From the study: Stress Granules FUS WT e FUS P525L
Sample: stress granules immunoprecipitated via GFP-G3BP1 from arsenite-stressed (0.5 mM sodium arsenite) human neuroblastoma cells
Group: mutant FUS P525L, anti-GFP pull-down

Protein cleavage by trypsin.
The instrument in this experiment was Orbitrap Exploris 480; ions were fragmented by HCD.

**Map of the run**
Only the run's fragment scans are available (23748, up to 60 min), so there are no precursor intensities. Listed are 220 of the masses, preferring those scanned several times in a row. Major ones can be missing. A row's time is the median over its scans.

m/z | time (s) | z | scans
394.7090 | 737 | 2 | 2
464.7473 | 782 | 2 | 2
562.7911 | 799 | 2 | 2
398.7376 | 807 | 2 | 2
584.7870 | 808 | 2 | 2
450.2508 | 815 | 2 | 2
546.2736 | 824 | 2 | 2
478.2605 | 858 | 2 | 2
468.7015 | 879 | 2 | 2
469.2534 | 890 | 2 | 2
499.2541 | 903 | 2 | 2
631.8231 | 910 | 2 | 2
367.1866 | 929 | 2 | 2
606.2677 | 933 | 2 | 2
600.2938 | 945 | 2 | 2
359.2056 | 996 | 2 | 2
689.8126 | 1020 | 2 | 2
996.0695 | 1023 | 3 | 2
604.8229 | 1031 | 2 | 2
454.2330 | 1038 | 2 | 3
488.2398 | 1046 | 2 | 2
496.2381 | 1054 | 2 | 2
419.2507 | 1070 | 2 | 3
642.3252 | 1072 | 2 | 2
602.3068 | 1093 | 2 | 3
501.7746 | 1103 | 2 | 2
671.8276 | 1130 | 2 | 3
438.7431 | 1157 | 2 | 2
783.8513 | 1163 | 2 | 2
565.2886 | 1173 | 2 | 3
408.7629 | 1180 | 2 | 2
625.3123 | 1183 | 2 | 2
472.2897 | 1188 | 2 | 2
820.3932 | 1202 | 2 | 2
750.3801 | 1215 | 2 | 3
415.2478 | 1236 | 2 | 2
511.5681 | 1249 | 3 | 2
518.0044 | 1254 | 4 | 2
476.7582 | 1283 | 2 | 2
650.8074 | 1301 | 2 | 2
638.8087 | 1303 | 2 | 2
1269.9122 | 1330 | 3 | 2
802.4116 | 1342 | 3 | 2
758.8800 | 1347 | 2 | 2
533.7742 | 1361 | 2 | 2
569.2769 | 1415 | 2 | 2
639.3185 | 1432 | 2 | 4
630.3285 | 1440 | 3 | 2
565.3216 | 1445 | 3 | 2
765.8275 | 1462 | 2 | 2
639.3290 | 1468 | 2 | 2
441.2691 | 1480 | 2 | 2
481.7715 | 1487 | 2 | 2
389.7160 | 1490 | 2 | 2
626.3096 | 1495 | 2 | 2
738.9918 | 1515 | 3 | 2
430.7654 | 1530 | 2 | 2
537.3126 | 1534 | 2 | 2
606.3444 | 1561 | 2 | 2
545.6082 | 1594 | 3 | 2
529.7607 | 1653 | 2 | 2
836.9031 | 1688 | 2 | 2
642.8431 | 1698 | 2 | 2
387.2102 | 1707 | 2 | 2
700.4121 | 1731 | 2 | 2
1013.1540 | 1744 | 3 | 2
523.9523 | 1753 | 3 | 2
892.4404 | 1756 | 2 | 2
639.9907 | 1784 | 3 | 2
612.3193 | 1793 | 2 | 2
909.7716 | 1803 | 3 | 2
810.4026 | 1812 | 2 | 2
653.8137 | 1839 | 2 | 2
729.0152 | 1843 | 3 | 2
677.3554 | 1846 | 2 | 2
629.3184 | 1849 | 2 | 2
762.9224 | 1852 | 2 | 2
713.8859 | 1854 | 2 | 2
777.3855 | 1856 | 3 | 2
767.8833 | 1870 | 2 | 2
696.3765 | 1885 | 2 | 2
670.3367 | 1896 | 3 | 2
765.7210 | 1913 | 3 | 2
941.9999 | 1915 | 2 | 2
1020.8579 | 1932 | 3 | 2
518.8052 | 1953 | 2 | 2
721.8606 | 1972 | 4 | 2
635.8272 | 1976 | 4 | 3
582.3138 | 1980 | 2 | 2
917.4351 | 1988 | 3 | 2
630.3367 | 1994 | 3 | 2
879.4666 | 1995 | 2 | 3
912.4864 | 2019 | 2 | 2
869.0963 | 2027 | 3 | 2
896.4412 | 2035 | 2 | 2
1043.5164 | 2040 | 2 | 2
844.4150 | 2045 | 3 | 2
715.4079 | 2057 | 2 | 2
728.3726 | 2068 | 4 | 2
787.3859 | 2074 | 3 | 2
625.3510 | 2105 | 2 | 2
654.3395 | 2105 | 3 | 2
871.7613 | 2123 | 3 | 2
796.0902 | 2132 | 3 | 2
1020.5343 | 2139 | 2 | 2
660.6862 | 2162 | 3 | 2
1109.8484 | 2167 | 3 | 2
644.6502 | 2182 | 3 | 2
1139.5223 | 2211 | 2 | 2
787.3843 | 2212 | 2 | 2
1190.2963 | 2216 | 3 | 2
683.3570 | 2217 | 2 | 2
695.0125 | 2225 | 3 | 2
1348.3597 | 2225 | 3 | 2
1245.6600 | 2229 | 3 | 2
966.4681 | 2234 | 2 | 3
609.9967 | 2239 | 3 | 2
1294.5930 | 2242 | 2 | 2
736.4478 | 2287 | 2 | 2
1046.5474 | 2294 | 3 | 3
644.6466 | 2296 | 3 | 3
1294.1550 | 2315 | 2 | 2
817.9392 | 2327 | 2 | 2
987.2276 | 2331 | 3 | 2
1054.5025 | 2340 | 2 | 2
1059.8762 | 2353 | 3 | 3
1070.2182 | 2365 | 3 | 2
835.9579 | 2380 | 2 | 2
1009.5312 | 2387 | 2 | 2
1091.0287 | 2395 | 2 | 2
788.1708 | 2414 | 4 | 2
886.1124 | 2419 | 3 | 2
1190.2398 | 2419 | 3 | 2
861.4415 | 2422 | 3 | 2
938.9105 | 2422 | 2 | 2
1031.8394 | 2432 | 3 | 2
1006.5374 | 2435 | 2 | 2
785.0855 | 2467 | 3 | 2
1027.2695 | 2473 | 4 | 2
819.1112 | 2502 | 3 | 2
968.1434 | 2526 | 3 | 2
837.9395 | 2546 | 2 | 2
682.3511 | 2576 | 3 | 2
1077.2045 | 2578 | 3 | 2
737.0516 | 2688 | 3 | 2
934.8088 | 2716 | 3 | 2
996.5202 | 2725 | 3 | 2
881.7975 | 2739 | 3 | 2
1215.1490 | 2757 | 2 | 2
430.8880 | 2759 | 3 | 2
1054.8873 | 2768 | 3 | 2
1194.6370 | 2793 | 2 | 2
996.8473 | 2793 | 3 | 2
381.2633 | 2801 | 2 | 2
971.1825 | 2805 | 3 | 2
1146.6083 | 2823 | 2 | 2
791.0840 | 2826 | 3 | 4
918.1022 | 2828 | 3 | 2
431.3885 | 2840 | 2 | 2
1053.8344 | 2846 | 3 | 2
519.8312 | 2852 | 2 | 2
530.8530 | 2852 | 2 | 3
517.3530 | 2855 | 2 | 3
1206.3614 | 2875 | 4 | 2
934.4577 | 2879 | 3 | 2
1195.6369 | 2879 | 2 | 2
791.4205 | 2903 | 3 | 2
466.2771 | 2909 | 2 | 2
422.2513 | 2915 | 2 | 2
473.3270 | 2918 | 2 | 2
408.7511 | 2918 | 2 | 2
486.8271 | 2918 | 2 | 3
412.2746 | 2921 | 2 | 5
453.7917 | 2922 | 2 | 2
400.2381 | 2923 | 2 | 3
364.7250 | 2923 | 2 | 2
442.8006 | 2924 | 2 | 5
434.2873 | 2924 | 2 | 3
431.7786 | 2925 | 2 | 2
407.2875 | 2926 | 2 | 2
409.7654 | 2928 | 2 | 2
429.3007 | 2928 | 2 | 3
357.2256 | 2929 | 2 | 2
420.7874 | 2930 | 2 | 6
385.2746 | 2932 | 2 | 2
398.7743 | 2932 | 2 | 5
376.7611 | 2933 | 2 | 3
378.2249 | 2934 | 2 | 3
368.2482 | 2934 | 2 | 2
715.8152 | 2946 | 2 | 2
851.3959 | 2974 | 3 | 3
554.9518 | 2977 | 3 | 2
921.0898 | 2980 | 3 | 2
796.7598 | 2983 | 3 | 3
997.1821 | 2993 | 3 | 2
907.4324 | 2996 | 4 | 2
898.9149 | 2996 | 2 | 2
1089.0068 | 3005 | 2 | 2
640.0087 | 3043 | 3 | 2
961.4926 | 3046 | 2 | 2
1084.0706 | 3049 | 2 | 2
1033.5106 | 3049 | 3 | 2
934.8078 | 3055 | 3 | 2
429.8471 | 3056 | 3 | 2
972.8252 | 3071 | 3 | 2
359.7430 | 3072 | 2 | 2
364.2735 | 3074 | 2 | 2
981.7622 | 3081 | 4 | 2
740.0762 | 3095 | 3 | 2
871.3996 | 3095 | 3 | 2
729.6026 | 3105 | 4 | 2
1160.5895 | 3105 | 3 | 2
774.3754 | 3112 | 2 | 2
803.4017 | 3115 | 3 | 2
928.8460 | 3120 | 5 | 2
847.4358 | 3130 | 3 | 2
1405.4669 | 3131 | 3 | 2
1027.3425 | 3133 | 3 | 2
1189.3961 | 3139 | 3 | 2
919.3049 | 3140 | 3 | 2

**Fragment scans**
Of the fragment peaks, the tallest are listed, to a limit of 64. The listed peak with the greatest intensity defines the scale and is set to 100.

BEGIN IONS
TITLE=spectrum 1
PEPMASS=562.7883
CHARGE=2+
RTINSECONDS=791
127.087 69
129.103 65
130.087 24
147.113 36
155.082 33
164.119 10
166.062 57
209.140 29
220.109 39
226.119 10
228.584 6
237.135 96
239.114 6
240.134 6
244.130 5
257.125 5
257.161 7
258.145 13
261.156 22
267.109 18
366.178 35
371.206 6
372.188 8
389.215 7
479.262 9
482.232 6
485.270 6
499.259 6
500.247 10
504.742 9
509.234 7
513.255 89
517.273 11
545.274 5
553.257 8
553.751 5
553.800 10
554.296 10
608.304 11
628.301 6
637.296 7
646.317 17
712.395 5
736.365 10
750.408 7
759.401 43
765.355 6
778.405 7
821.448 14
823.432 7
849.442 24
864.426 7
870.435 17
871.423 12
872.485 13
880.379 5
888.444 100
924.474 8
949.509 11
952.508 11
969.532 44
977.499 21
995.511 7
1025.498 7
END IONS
ID: VHELEQQNK - firm, 99%
Assigned peaks: 129.103 -> y1-H2O+, 130.087 -> y1-NH3+, 147.113 -> y1+, 209.140 -> a2+, 237.135 -> b2+, 239.114 -> int HE-CO, 240.134 -> b4++, 244.130 -> y2-NH3+, 257.125 -> int QQ, 261.156 -> y2+, 267.109 -> int HE, 366.178 -> b3+, 371.206 -> y3-H2O+, 372.188 -> y3-NH3+, 389.215 -> y3+, 479.262 -> b4+, 500.247 -> y4-NH3+, 504.742 -> y8-NH3++, 509.234 -> int HELE, 513.255 -> y8++, 517.273 -> y4+, 608.304 -> b5+, 628.301 -> y5-H2O+, 646.317 -> y5+, 736.365 -> b6+, 759.401 -> y6+, 864.426 -> b7+, 870.435 -> y7-H2O+, 871.423 -> y7-NH3+, 888.444 -> y7+, 1025.498 -> y8+

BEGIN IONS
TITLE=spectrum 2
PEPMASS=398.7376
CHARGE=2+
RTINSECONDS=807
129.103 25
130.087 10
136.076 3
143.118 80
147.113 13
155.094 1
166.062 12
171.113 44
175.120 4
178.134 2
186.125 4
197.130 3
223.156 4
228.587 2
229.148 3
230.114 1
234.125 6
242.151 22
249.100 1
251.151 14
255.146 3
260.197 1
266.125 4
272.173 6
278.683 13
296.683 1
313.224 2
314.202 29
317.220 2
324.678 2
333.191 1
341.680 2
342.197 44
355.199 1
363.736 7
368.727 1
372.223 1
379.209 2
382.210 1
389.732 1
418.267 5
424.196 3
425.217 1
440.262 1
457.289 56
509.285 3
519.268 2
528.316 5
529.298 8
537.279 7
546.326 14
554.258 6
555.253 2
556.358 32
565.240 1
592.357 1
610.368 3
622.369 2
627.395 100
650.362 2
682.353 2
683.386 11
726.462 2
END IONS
ID: IHQTGLK - firm, 99%
Assigned peaks: 129.103 -> y1-H2O+, 130.087 -> y1-NH3+, 147.113 -> y1+, 223.156 -> a2+, 251.151 -> b2+, 260.197 -> y2+, 317.220 -> y3+, 333.191 -> y6-H2O++, 342.197 -> y6++, 379.209 -> b3+, 389.732 -> prec-H2O++, 418.267 -> y4+, 424.196 -> int HQTG, 509.285 -> a5+, 519.268 -> b5-H2O+, 528.316 -> y5-H2O+, 529.298 -> y5-NH3+, 537.279 -> b5+, 546.326 -> y5+, 622.369 -> a6+, 650.362 -> b6+, 683.386 -> y6+

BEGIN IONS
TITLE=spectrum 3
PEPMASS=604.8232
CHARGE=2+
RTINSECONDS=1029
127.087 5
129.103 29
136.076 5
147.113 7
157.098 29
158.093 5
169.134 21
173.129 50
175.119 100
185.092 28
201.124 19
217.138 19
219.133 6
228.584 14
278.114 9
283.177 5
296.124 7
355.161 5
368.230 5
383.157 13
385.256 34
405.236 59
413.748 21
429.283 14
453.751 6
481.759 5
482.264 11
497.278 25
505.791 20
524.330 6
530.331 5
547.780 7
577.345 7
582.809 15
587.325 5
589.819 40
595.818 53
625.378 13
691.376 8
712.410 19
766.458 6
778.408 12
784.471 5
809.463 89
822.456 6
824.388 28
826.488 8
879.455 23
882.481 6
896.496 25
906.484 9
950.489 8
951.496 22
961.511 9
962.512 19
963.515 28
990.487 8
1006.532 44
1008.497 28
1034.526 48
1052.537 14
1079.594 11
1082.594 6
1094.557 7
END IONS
ID: (-17.03)-QSPSPSTRPIR - firm, 99%
Assigned peaks: 157.098 -> int SP-CO, 158.093 -> y1-NH3+, 175.119 -> y1+, 185.092 -> int SP, 278.114 -> b3-H2O+, 296.124 -> b3+, 355.161 -> a4+, 368.230 -> y3-NH3+, 383.157 -> b4+, 385.256 -> y3+, 405.236 -> y7-NH3++, 413.748 -> y7++, 497.278 -> y9-NH3++, 505.791 -> y9++, 524.330 -> y4-NH3+, 595.818 -> prec-H2O++, 625.378 -> y5-NH3+, 712.410 -> y6-NH3+, 809.463 -> y7-NH3+, 824.388 -> b8+, 826.488 -> y7+, 896.496 -> y8-NH3+, 1006.532 -> a10+, 1034.526 -> b10+, 1079.594 -> y10-H2O+

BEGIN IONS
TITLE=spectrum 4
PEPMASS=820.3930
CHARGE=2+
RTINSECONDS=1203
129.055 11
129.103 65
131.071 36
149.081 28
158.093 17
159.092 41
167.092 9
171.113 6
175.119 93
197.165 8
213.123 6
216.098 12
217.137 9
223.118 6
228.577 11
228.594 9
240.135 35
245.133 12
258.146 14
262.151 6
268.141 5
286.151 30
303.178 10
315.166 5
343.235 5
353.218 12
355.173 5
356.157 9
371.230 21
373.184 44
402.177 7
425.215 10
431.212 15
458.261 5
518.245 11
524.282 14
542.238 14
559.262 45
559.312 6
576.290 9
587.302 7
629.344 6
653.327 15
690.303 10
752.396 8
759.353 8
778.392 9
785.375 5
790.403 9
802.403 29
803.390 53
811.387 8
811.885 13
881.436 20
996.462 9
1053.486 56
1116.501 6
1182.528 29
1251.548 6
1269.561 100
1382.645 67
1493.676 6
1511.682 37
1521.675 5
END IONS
ID: KEISEGDEVEVYSR - firm, 99%
Assigned peaks: 158.093 -> y1-NH3+, 175.119 -> y1+, 240.135 -> b2-H2O+, 258.146 -> b2+, 262.151 -> y2+, 343.235 -> a3+, 353.218 -> b3-H2O+, 371.230 -> b3+, 425.215 -> y3+, 458.261 -> b4+, 518.245 -> y9-H2O++, 524.282 -> y4+, 559.312 -> a5+, 587.302 -> b5+, 653.327 -> y5+, 752.396 -> y6+, 759.353 -> b7+, 811.387 -> prec-H2O++, 811.885 -> prec-NH3++, 881.436 -> y7+, 996.462 -> y8+, 1053.486 -> y9+, 1116.501 -> b10+, 1182.528 -> y10+, 1251.548 -> y11-H2O+, 1269.561 -> y11+, 1382.645 -> y12+, 1493.676 -> y13-H2O+, 1511.682 -> y13+

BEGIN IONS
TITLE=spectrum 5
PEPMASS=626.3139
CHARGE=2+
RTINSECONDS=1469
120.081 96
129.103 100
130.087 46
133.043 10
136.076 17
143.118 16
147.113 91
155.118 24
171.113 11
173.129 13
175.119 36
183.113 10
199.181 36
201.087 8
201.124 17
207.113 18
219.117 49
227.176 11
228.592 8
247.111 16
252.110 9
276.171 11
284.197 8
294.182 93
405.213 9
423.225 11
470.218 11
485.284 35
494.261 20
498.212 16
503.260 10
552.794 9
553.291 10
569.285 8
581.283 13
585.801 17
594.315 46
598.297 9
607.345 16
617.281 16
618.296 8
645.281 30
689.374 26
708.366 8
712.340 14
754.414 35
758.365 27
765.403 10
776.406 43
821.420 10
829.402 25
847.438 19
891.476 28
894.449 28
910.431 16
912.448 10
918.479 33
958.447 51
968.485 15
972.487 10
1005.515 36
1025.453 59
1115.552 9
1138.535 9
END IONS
ID: M(+15.99)VNHFIAEFK - firm, 99%
Assigned peaks: 120.081 -> imm. F, 129.103 -> y1-H2O+, 130.087 -> y1-NH3+, 147.113 -> y1+, 183.113 -> b2-CH4SO+, 201.087 -> int AE, 219.117 -> a2+, 247.111 -> b2+, 252.110 -> int NH, 276.171 -> y2-H2O+, 294.182 -> y2+, 405.213 -> y3-H2O+, 423.225 -> y3+, 470.218 -> a4+, 494.261 -> y4+, 498.212 -> b4+, 503.260 -> y8++, 552.794 -> y9++, 553.291 -> y9++ iso1, 581.283 -> b5-CH4SO+, 594.315 -> prec-CH4SO++, 607.345 -> y5+, 645.281 -> b5+, 754.414 -> y6+, 758.365 -> b6+, 765.403 -> b7-CH4SO+, 829.402 -> b7+, 891.476 -> y7+, 894.449 -> b8-CH4SO+, 958.447 -> b8+, 1005.515 -> y8+

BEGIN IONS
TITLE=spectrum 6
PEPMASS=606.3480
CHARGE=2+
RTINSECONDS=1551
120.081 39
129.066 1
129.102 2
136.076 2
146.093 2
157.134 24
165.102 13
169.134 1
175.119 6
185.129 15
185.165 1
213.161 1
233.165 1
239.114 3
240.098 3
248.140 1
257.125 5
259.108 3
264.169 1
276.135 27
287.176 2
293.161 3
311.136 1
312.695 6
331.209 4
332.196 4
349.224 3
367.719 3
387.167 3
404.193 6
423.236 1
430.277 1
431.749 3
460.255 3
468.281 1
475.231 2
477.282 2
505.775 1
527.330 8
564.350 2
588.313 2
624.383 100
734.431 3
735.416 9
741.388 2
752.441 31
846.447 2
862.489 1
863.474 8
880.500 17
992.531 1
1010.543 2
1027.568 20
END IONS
ID: AIFQQPPVGVR - firm, 99%
Assigned peaks: 120.081 -> imm. F, 157.134 -> a2+, 175.119 -> y1+, 185.129 -> b2+, 248.140 -> int FQ-CO, 257.125 -> int QQ, 264.169 -> y5++, 276.135 -> int FQ, 312.695 -> y6++, 331.209 -> y3+, 332.196 -> b3+, 404.193 -> int FQQ, 430.277 -> y4+, 460.255 -> b4+, 505.775 -> y9-NH3++, 527.330 -> y5+, 588.313 -> b5+, 624.383 -> y6+, 735.416 -> y7-NH3+, 752.441 -> y7+, 863.474 -> b8-H2O+, 880.500 -> y8+, 1010.543 -> y9-NH3+, 1027.568 -> y9+

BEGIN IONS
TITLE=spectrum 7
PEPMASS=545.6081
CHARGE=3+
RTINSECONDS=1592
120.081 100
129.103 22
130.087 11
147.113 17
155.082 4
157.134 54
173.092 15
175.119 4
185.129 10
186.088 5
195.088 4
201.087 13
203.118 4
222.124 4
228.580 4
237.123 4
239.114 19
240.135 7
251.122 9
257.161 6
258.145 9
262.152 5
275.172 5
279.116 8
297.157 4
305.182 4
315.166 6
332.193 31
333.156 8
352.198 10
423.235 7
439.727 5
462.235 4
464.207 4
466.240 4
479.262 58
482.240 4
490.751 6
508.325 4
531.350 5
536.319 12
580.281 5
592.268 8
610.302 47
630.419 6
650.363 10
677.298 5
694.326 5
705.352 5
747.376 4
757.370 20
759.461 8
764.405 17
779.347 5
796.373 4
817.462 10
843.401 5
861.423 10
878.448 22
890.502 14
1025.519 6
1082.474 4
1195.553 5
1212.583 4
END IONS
ID: AITHLNNNFMFGQK - firm, 99%
Assigned peaks: 120.081 -> imm. F, 129.103 -> y1-H2O+, 130.087 -> y1-NH3+, 147.113 -> y1+, 157.134 -> a2+, 185.129 -> b2+, 186.088 -> int GQ, 203.118 -> b4-H2O++, 239.114 -> int TH, 240.135 -> y4++, 251.122 -> int FM-CO, 257.161 -> y2-H2O+, 258.145 -> y2-NH3+, 275.172 -> y2+, 279.116 -> int FM, 315.166 -> y3-NH3+, 332.193 -> y3+, 333.156 -> int FGQ, 352.198 -> int ITH, 423.235 -> b4+, 439.727 -> b8++, 462.235 -> y4-NH3+, 466.240 -> int THLN, 479.262 -> y4+, 508.325 -> a5+, 536.319 -> b5+, 610.302 -> y5+, 650.363 -> b6+, 747.376 -> b7-NH3+, 757.370 -> y6+, 764.405 -> b7+, 861.423 -> b8-NH3+, 878.448 -> b8+, 1025.519 -> b9+, 1082.474 -> y9-NH3+, 1195.553 -> y10-NH3+, 1212.583 -> y10+

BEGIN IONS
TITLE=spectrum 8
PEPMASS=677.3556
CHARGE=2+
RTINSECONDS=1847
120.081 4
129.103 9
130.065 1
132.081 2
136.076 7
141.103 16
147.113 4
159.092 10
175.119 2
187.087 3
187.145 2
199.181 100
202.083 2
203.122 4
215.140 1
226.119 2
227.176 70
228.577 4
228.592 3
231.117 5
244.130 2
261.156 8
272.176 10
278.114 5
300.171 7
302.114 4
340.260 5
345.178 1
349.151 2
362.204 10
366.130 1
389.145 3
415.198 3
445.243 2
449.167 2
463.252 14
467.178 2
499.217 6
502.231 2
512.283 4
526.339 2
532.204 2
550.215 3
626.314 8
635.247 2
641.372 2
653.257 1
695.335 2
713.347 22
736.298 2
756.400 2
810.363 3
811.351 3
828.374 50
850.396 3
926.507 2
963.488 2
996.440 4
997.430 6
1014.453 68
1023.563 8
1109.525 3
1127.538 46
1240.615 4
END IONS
ID: LIIWDSYTTNK - firm, 99%
Assigned peaks: 129.103 -> y1-H2O+, 136.076 -> imm. Y, 147.113 -> y1+, 159.092 -> imm. W, 199.181 -> a2+, 227.176 -> b2+, 244.130 -> y2-NH3+, 261.156 -> y2+, 272.176 -> int IW-CO, 300.171 -> int IW, 302.114 -> int WD, 340.260 -> b3+, 345.178 -> y3-NH3+, 362.204 -> y3+, 366.130 -> int DSY, 389.145 -> int WDS, 415.198 -> int IWD, 445.243 -> y4-H2O+, 463.252 -> y4+, 467.178 -> int DSYT, 499.217 -> y8-NH3++, 502.231 -> int IWDS, 526.339 -> b4+, 626.314 -> y5+, 641.372 -> b5+, 695.335 -> y6-H2O+, 713.347 -> y6+, 810.363 -> y7-H2O+, 811.351 -> y7-NH3+, 828.374 -> y7+, 996.440 -> y8-H2O+, 997.430 -> y8-NH3+, 1014.453 -> y8+, 1109.525 -> y9-H2O+, 1127.538 -> y9+, 1240.615 -> y10+

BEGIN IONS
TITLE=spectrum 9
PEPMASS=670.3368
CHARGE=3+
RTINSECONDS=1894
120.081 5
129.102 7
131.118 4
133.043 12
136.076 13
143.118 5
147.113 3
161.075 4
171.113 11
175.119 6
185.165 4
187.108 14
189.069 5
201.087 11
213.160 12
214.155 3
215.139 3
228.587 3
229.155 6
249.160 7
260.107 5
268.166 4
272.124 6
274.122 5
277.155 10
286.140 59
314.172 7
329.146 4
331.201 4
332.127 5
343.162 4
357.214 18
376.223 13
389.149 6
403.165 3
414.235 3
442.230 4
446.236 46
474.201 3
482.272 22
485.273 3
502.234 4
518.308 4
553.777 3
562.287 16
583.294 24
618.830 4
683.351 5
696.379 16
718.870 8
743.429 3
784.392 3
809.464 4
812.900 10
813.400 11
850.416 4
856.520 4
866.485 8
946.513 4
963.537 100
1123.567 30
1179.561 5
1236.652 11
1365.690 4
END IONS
ID: LGDVGMAELC(+57.02)PGLLHPSSR - firm, 99%
Assigned peaks: 133.043 -> imm. C(cam), 143.118 -> a2+, 161.075 -> int GM-CO, 171.113 -> b2+, 175.119 -> y1+, 189.069 -> int GM, 201.087 -> int AE, 260.107 -> int GMA, 268.166 -> int PGL, 272.124 -> int GDV, 274.122 -> int LC(+57.02), 286.140 -> b3+, 314.172 -> int AEL, 329.146 -> int GDVG, 332.127 -> int MAE, 389.149 -> int GMAE, 403.165 -> int ELC(+57.02), 414.235 -> a5+, 442.230 -> b5+, 446.236 -> y4+, 474.201 -> int AELC(+57.02), 482.272 -> y9++, 518.308 -> int PGLLH, 553.777 -> y10-NH3++, 562.287 -> y10++, 583.294 -> y5+, 618.830 -> y11++, 683.351 -> y12++, 696.379 -> y6+, 718.870 -> y13++, 784.392 -> y14++, 809.464 -> y7+, 812.900 -> y15++, 813.400 -> y15++ iso1, 866.485 -> y8+, 946.513 -> y9-NH3+, 963.537 -> y9+, 1123.567 -> y10+, 1236.652 -> y11+, 1365.690 -> y12+

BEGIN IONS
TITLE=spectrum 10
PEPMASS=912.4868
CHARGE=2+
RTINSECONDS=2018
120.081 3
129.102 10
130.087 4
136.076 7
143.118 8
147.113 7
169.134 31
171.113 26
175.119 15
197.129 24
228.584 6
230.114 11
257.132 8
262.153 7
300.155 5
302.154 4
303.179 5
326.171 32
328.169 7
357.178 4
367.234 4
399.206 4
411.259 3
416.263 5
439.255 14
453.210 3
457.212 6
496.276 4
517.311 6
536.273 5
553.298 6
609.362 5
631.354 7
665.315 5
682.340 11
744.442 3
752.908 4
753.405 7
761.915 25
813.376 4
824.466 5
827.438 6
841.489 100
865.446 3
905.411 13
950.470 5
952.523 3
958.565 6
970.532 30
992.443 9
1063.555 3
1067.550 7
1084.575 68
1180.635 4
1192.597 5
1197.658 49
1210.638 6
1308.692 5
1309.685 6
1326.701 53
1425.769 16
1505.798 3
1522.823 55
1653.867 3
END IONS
ID: VAMPVELNEPLNTLQR - firm, 99%
Assigned peaks: 143.118 -> a2+, 169.134 -> int PV-CO, 171.113 -> b2+, 175.119 -> y1+, 197.129 -> int PV, 302.154 -> b3+, 303.179 -> y2+, 326.171 -> int PVE, 328.169 -> int MPV, 357.178 -> int ELN, 399.206 -> b4+, 416.263 -> y3+, 439.255 -> int PVEL, 457.212 -> int MPVE, 517.311 -> y4+, 553.298 -> int PVELN, 631.354 -> y5+, 682.340 -> int PVELNE, 744.442 -> y6+, 752.908 -> y13-H2O++, 753.405 -> y13-NH3++, 761.915 -> y13++, 824.466 -> y7-NH3+, 827.438 -> y14++, 841.489 -> y7+, 952.523 -> y8-H2O+, 970.532 -> y8+, 1067.550 -> y9-NH3+, 1084.575 -> y9+, 1180.635 -> y10-NH3+, 1197.658 -> y10+, 1308.692 -> y11-H2O+, 1309.685 -> y11-NH3+, 1326.701 -> y11+, 1425.769 -> y12+, 1505.798 -> y13-NH3+, 1522.823 -> y13+, 1653.867 -> y14+

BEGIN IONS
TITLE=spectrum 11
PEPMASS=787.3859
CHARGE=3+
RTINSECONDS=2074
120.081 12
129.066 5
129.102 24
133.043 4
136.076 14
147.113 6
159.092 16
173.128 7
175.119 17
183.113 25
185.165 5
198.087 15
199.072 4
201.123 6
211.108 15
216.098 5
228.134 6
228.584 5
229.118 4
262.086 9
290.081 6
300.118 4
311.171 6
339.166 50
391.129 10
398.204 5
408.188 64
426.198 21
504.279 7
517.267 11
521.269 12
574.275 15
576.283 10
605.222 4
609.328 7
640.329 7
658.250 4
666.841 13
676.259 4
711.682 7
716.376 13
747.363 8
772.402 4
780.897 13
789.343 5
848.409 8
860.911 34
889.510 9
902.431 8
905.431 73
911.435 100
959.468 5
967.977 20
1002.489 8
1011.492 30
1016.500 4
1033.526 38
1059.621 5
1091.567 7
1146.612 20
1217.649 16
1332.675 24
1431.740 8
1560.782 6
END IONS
ID: (-17.03)-QVQSLTC(+57.02)EVDALKGTNESLER - firm, 99%
Assigned peaks: 133.043 -> imm. C(cam), 173.128 -> int SL-CO, 175.119 -> y1+, 183.113 -> a2+, 198.087 -> int QS-H2O, 201.123 -> int SL, 211.108 -> b2+, 216.098 -> int QS, 228.134 -> int VQ, 229.118 -> int EV, 262.086 -> int TC(+57.02), 290.081 -> int C(+57.02)E, 311.171 -> a3+, 339.166 -> b3+, 391.129 -> int TC(+57.02)E, 398.204 -> a4+, 408.188 -> b4-H2O+, 426.198 -> b4+, 504.279 -> y4+, 517.267 -> y9++, 521.269 -> b5-H2O+, 609.328 -> y11++, 640.329 -> b6+, 666.841 -> y12++, 716.376 -> y13++, 747.363 -> y6+, 780.897 -> y14++, 848.409 -> y7+, 860.911 -> y15++, 902.431 -> y16-H2O++, 905.431 -> y8+, 911.435 -> y16++, 959.468 -> y17-NH3++, 967.977 -> y17++, 1002.489 -> y18-H2O++, 1011.492 -> y18++, 1016.500 -> y9-NH3+, 1033.526 -> y9+, 1146.612 -> y10+, 1217.649 -> y11+, 1332.675 -> y12+, 1431.740 -> y13+, 1560.782 -> y14+

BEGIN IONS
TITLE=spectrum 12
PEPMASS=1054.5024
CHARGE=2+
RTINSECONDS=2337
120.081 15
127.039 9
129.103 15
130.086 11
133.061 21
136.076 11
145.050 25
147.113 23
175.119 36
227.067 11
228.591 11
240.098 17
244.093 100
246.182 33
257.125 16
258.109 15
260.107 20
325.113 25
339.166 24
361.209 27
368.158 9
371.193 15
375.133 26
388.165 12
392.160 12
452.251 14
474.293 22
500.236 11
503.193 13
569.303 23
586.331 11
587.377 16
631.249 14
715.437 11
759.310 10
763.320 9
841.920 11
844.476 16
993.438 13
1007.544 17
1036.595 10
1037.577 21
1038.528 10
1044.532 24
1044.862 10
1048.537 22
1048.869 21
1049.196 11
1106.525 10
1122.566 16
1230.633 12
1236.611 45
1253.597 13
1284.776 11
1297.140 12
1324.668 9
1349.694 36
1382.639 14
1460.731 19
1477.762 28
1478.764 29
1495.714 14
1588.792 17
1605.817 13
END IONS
ID: DQMQQQLNDYEQLLDVK - firm, 99%
Assigned peaks: 129.103 -> y1-H2O+, 130.086 -> y1-NH3+, 136.076 -> imm. Y, 147.113 -> y1+, 227.067 -> b2-NH3+, 240.098 -> int EQ-H2O, 244.093 -> b2+, 246.182 -> y2+, 257.125 -> int QQ, 258.109 -> int EQ, 260.107 -> int QM, 361.209 -> y3+, 371.193 -> int EQL, 375.133 -> b3+, 388.165 -> int QMQ, 474.293 -> y4+, 503.193 -> b4+, 587.377 -> y5+, 631.249 -> b5+, 715.437 -> y6+, 759.310 -> b6+, 844.476 -> y7+, 1007.544 -> y8+, 1122.566 -> y9+, 1236.611 -> y10+, 1349.694 -> y11+, 1460.731 -> y12-NH3+, 1477.762 -> y12+, 1478.764 -> y12+ iso1, 1588.792 -> y13-NH3+, 1605.817 -> y13+

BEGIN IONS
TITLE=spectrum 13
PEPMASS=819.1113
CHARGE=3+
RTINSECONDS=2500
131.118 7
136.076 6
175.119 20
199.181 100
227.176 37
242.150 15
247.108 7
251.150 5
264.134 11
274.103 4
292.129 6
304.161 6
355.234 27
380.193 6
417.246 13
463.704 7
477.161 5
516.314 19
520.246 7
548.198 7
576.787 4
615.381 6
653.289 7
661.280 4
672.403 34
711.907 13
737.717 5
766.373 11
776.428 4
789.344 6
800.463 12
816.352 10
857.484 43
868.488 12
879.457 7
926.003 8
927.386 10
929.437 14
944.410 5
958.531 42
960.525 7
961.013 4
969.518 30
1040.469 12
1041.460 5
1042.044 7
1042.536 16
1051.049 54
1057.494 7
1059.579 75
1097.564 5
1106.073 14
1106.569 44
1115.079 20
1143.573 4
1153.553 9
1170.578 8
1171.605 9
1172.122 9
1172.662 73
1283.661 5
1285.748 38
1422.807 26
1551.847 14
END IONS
ID: LLQYSDALEHLLTTGQGVVLER - firm, 99%
Assigned peaks: 136.076 -> imm. Y, 175.119 -> y1+, 199.181 -> a2+, 227.176 -> b2+, 242.150 -> int LQ, 251.150 -> int HL, 264.134 -> int QY-CO, 274.103 -> int SDA, 292.129 -> int QY, 304.161 -> y2+, 355.234 -> b3+, 380.193 -> int LEH, 417.246 -> y3+, 516.314 -> y4+, 576.787 -> b10-H2O++, 615.381 -> y5+, 672.403 -> y6+, 711.907 -> y13++, 776.428 -> y14++, 800.463 -> y7+, 857.484 -> y8+, 868.488 -> y16++, 926.003 -> y17++, 958.531 -> y9+, 961.013 -> y18-NH3++, 969.518 -> y18++, 1042.044 -> y19-H2O++, 1051.049 -> y19++, 1059.579 -> y10+, 1106.073 -> y20-H2O++, 1106.569 -> y20-NH3++, 1115.079 -> y20++, 1153.553 -> b10-NH3+, 1170.578 -> b10+, 1172.662 -> y11+, 1283.661 -> b11+, 1285.748 -> y12+, 1422.807 -> y13+, 1551.847 -> y14+

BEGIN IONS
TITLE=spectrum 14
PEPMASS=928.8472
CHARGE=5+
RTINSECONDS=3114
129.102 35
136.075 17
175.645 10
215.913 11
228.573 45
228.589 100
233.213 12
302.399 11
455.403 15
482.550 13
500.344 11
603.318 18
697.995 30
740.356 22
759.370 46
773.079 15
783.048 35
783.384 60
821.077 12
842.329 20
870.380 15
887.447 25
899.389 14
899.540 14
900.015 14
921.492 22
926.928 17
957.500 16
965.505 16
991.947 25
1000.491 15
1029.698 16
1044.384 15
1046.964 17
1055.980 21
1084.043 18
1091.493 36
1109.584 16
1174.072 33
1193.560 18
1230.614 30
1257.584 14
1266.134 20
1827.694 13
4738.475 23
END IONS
ID: KHEAFESDLAAHQDRVEQIAAIAQELNELDYYDSHNVNTR - tentative, 60%
Assigned peaks: 136.075 -> imm. Y, 603.318 -> y5+, 697.995 -> b18+++, 759.370 -> b20+++, 783.048 -> b21+++, 783.384 -> b21+++ iso1, 870.380 -> y14++, 926.928 -> y15++, 1046.964 -> y17-NH3++, 1174.072 -> b21++, 1230.614 -> b22++, 1266.134 -> b23++

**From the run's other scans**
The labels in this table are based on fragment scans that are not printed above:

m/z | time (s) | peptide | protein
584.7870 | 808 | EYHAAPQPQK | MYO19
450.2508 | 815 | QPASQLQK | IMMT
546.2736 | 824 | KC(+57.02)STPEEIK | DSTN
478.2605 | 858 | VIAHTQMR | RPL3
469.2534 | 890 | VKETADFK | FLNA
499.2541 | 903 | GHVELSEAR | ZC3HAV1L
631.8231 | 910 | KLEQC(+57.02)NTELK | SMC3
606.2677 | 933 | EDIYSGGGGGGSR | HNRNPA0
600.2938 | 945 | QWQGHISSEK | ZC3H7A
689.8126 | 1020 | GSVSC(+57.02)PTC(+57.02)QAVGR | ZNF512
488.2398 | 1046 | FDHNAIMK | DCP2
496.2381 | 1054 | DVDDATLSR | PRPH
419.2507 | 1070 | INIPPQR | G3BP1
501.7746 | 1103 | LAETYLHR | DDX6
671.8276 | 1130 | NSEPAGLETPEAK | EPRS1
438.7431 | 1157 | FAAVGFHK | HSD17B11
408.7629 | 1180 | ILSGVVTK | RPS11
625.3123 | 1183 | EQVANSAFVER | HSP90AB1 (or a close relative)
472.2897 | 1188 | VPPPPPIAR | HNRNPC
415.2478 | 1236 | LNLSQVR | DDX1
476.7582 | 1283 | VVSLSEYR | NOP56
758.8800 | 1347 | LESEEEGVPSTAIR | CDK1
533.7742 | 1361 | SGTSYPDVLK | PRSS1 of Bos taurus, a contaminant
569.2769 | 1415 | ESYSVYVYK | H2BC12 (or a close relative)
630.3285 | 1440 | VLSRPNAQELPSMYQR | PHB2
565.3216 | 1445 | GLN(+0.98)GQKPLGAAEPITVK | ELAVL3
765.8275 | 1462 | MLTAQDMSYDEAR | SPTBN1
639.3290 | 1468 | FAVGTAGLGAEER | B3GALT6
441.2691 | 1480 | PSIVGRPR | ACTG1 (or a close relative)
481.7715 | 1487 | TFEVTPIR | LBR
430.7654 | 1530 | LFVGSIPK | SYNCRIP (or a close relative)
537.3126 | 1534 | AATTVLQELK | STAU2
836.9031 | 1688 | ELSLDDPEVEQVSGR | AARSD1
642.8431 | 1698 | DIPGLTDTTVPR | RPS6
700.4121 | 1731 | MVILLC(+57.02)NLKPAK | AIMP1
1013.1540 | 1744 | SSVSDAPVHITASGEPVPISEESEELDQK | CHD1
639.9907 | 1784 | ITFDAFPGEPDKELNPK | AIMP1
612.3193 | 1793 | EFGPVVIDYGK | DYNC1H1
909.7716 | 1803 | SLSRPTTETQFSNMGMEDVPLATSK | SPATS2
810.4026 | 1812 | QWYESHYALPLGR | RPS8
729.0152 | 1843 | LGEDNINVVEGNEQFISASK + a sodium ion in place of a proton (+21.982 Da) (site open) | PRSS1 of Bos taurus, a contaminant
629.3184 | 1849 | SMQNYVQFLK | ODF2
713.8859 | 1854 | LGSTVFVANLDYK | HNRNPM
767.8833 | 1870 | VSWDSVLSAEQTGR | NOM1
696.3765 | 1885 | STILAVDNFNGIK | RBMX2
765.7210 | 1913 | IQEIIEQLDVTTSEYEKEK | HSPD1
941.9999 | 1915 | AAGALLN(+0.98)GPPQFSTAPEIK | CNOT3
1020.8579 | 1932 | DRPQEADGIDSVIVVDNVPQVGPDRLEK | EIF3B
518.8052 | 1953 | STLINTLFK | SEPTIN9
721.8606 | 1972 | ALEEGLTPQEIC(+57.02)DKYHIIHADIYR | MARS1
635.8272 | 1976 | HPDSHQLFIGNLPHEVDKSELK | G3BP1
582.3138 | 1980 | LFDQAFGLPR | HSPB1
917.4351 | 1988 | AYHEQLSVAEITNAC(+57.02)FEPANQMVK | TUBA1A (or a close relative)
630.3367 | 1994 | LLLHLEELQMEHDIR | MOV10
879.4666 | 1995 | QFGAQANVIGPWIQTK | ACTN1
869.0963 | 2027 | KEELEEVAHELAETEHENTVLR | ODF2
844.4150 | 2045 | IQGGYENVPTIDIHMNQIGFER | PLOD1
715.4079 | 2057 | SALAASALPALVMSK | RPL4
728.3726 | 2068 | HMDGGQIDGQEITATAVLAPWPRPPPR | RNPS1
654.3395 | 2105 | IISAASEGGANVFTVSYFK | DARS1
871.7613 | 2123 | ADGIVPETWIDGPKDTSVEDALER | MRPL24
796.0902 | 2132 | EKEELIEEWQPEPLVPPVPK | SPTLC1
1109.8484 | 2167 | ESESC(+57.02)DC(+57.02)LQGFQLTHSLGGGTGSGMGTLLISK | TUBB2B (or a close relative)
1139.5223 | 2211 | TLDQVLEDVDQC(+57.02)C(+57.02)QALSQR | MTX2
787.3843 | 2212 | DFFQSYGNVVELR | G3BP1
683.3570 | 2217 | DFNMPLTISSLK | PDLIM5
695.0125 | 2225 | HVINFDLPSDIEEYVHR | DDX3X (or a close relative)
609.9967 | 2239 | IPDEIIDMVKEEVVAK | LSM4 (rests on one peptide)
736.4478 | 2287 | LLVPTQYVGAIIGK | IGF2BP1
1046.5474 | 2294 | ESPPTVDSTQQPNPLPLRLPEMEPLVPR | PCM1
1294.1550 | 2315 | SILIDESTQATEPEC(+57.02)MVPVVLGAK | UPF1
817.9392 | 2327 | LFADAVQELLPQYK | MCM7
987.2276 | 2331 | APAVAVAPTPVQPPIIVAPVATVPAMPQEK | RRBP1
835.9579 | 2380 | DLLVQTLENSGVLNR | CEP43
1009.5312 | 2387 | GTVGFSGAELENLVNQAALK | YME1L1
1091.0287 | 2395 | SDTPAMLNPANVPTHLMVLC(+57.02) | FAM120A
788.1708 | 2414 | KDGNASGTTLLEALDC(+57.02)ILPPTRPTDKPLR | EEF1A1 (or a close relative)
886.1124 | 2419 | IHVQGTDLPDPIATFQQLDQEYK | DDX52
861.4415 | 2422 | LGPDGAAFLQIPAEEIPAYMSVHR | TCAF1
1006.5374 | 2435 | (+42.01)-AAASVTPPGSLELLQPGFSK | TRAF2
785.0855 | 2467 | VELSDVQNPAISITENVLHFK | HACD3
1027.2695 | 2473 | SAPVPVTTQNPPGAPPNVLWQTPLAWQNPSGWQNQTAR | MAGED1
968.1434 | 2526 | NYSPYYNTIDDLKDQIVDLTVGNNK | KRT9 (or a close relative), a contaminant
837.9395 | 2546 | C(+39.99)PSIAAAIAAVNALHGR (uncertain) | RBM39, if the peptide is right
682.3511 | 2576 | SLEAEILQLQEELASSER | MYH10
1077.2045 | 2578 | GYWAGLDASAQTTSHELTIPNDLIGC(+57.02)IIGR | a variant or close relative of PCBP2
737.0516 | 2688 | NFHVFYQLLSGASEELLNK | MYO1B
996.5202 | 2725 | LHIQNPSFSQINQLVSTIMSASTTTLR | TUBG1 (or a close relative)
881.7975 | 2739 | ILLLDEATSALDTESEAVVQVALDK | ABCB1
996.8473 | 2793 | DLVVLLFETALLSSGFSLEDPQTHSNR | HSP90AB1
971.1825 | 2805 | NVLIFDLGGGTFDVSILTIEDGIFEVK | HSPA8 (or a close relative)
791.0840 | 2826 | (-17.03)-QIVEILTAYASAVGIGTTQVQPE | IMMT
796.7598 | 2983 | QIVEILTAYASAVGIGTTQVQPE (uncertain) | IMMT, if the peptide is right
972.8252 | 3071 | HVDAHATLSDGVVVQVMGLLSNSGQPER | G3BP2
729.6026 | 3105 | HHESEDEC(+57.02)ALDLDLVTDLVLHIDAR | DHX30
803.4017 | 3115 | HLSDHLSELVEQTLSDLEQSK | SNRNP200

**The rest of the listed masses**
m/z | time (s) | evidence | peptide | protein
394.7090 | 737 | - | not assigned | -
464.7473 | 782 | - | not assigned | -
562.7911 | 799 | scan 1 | VHELEQQNK | NEFL
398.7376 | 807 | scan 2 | IHQTGLK | UPF1
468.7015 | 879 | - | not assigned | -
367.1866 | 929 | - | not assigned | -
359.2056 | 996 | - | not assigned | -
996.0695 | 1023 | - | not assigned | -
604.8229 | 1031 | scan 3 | (-17.03)-QSPSPSTRPIR | SRRM1
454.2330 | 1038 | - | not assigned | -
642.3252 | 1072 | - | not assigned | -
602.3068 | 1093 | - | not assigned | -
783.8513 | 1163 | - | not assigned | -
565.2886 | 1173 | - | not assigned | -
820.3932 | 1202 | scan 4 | KEISEGDEVEVYSR | FXR1
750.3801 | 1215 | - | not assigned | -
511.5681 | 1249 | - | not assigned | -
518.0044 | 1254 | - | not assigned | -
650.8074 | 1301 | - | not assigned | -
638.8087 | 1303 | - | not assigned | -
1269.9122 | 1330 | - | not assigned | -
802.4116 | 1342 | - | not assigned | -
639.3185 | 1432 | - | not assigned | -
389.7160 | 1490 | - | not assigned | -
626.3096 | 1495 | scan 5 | M(+15.99)VNHFIAEFK | HSPA8
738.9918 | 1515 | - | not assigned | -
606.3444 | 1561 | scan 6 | AIFQQPPVGVR | DHX30
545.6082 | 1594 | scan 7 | AITHLNNNFMFGQK | HNRNPL
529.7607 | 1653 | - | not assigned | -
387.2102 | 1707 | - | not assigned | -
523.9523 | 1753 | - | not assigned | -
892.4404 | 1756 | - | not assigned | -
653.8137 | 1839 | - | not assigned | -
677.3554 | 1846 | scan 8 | LIIWDSYTTNK | GNB2 (or a close relative)
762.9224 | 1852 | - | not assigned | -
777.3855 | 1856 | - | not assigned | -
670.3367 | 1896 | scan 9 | LGDVGMAELC(+57.02)PGLLHPSSR | RNH1
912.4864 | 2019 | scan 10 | VAMPVELNEPLNTLQR | OSBPL3
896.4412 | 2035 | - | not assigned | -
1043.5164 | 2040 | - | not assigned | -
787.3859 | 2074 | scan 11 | (-17.03)-QVQSLTC(+57.02)EVDALKGTNESLER | VIM
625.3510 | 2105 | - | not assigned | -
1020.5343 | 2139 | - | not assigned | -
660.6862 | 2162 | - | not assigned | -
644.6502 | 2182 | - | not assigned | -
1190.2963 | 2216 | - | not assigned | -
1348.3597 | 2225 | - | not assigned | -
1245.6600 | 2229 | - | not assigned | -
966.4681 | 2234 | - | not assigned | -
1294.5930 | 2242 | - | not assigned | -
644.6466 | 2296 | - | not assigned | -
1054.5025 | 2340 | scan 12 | DQMQQQLNDYEQLLDVK | LMNB1
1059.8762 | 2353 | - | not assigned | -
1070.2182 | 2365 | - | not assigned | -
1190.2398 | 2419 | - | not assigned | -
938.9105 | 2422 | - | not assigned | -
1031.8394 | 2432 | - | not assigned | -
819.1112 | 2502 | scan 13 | LLQYSDALEHLLTTGQGVVLER | NDUFA10
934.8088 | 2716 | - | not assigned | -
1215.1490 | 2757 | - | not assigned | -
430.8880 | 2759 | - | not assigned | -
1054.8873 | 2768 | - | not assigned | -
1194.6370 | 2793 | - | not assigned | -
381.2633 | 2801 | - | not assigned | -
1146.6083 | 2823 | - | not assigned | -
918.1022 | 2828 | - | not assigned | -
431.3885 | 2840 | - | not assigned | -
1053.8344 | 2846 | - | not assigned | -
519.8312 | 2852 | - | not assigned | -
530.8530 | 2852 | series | probably a PEG-type polymer or detergent, one of a series with steps of C2H4O | -
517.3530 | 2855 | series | probably a PEG-type polymer or detergent, one of a series with steps of C2H4O | -
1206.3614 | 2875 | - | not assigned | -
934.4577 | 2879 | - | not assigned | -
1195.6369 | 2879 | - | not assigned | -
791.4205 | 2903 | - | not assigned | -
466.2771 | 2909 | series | probably a PEG-type polymer or detergent, one of a series with steps of C2H4O | -
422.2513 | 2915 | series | probably a PEG-type polymer or detergent, one of a series with steps of C2H4O | -
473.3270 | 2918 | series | probably a PEG-type polymer or detergent, one of a series with steps of C2H4O | -
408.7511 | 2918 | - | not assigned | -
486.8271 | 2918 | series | probably a PEG-type polymer or detergent, one of a series with steps of C2H4O | -
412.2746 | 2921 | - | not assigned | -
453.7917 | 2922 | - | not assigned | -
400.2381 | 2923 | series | probably a PEG-type polymer or detergent, one of a series with steps of C2H4O | -
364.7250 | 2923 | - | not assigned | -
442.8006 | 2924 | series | probably a PEG-type polymer or detergent, one of a series with steps of C2H4O | -
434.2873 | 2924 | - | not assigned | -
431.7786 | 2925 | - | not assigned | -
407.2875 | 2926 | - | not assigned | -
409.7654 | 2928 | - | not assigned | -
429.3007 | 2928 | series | probably a PEG-type polymer or detergent, one of a series with steps of C2H4O | -
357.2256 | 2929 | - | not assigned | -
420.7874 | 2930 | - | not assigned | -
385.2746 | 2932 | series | probably a PEG-type polymer or detergent, one of a series with steps of C2H4O | -
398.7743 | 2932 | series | probably a PEG-type polymer or detergent, one of a series with steps of C2H4O | -
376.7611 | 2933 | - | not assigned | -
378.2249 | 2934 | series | probably a PEG-type polymer or detergent, one of a series with steps of C2H4O | -
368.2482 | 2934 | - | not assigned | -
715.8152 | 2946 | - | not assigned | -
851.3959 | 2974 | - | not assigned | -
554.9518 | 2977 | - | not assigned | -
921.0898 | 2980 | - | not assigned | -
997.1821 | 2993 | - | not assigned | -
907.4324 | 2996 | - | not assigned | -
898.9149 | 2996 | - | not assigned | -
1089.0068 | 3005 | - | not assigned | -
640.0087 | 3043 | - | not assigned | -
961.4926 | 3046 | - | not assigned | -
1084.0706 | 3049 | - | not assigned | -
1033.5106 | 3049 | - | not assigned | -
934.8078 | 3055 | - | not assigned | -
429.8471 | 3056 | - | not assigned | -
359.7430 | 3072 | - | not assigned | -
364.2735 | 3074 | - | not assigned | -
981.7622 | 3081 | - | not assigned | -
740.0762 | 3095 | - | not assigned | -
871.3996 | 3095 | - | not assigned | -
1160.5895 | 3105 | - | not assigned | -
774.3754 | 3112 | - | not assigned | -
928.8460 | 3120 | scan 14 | KHEAFESDLAAHQDRVEQIAAIAQELNELDYYDSHNVNTR (uncertain) | ACTN4, if the peptide is right
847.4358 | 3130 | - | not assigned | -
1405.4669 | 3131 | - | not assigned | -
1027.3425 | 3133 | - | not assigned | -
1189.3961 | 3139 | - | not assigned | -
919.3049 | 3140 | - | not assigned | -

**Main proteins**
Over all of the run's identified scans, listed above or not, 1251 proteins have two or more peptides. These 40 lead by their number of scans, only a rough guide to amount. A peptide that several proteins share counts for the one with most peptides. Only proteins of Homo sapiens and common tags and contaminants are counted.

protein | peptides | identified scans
ADP/ATP translocase 2 (SLC25A5, P05141) | 35 | 127
MICOS complex subunit MIC60 (IMMT, Q16891) | 60 | 119
Plectin (PLEC, Q15149) | 109 | 115
Fatty acid synthase (FASN, P49327) | 86 | 106
Bifunctional glutamate/proline--tRNA ligase (EPRS1, P07814) | 74 | 104
Actin, cytoplasmic 2 (ACTG1, P63261) | 35 | 100
Myosin-10 (MYH10, P35580) | 79 | 95
Filamin-A (FLNA, P21333) | 74 | 95
Polyadenylate-binding protein 1 (PABPC1, P11940) | 49 | 90
Enhancer of mRNA-decapping protein 4 (EDC4, Q6P2E9) | 57 | 85
ATPase family AAA domain-containing protein 3A (ATAD3A, Q9NVI7) | 44 | 84
Serine protease 1 (PRSS1, P00760, Bos taurus), a common contaminant | 26 | 83
A-kinase anchor protein 9 (AKAP9, Q99996) | 72 | 80
Isoleucine--tRNA ligase, cytoplasmic (IARS1, P41252) | 57 | 80
Vimentin (VIM, P08670) | 41 | 80
CCR4-NOT transcription complex subunit 1 (CNOT1, A5YKK6) | 65 | 78
Heterogeneous nuclear ribonucleoprotein M (HNRNPM, P52272) | 49 | 78
Myosin-9 (MYH9, P35579) | 63 | 76
Peripherin (PRPH, P41219) | 40 | 76
Ras GTPase-activating protein-binding protein 1 (G3BP1, Q13283) | 24 | 76
Kinesin-like protein KIF23 (KIF23, Q02241) | 48 | 73
Heat shock cognate 71 kDa protein (HSPA8, P11142) | 41 | 73
Citron Rho-interacting kinase (CIT, O14578) | 61 | 72
Alpha-actinin-1 (ACTN1, P12814) | 49 | 71
Regulator of nonsense transcripts 1 (UPF1, Q92900) | 47 | 71
Heat shock protein HSP 90-beta (HSP90AB1, P08238) | 46 | 71
Pericentriolar material 1 protein (PCM1, Q15154) | 54 | 70
Helicase MOV-10 (MOV10, Q9HCE1) | 46 | 69
Structural maintenance of chromosomes protein 3 (SMC3, Q9UQE7) | 54 | 65
Structural maintenance of chromosomes protein 1A (SMC1A, Q14683) | 52 | 65
Elongation factor 2 (EEF2, P13639) | 47 | 65
Pericentrin (PCNT, O95613) | 56 | 63
ATP-dependent RNA helicase DHX30 (DHX30, Q7L2E3) | 51 | 63
Tubulin beta chain (TUBB, P07437) | 33 | 63
Golgin subfamily A member 2 (GOLGA2, Q08379) | 39 | 61
Unconventional myosin-Va (MYO5A, Q9Y4I1) | 51 | 60
RNA-binding protein FXR1 (FXR1, P51114) | 37 | 59
Elongation factor 1-alpha 1 (EEF1A1, P68104) (or a close relative) | 26 | 59
Rac GTPase-activating protein 1 (RACGAP1, Q9H0H5) | 40 | 57
Clathrin heavy chain 1 (CLTC, Q00610) | 45 | 56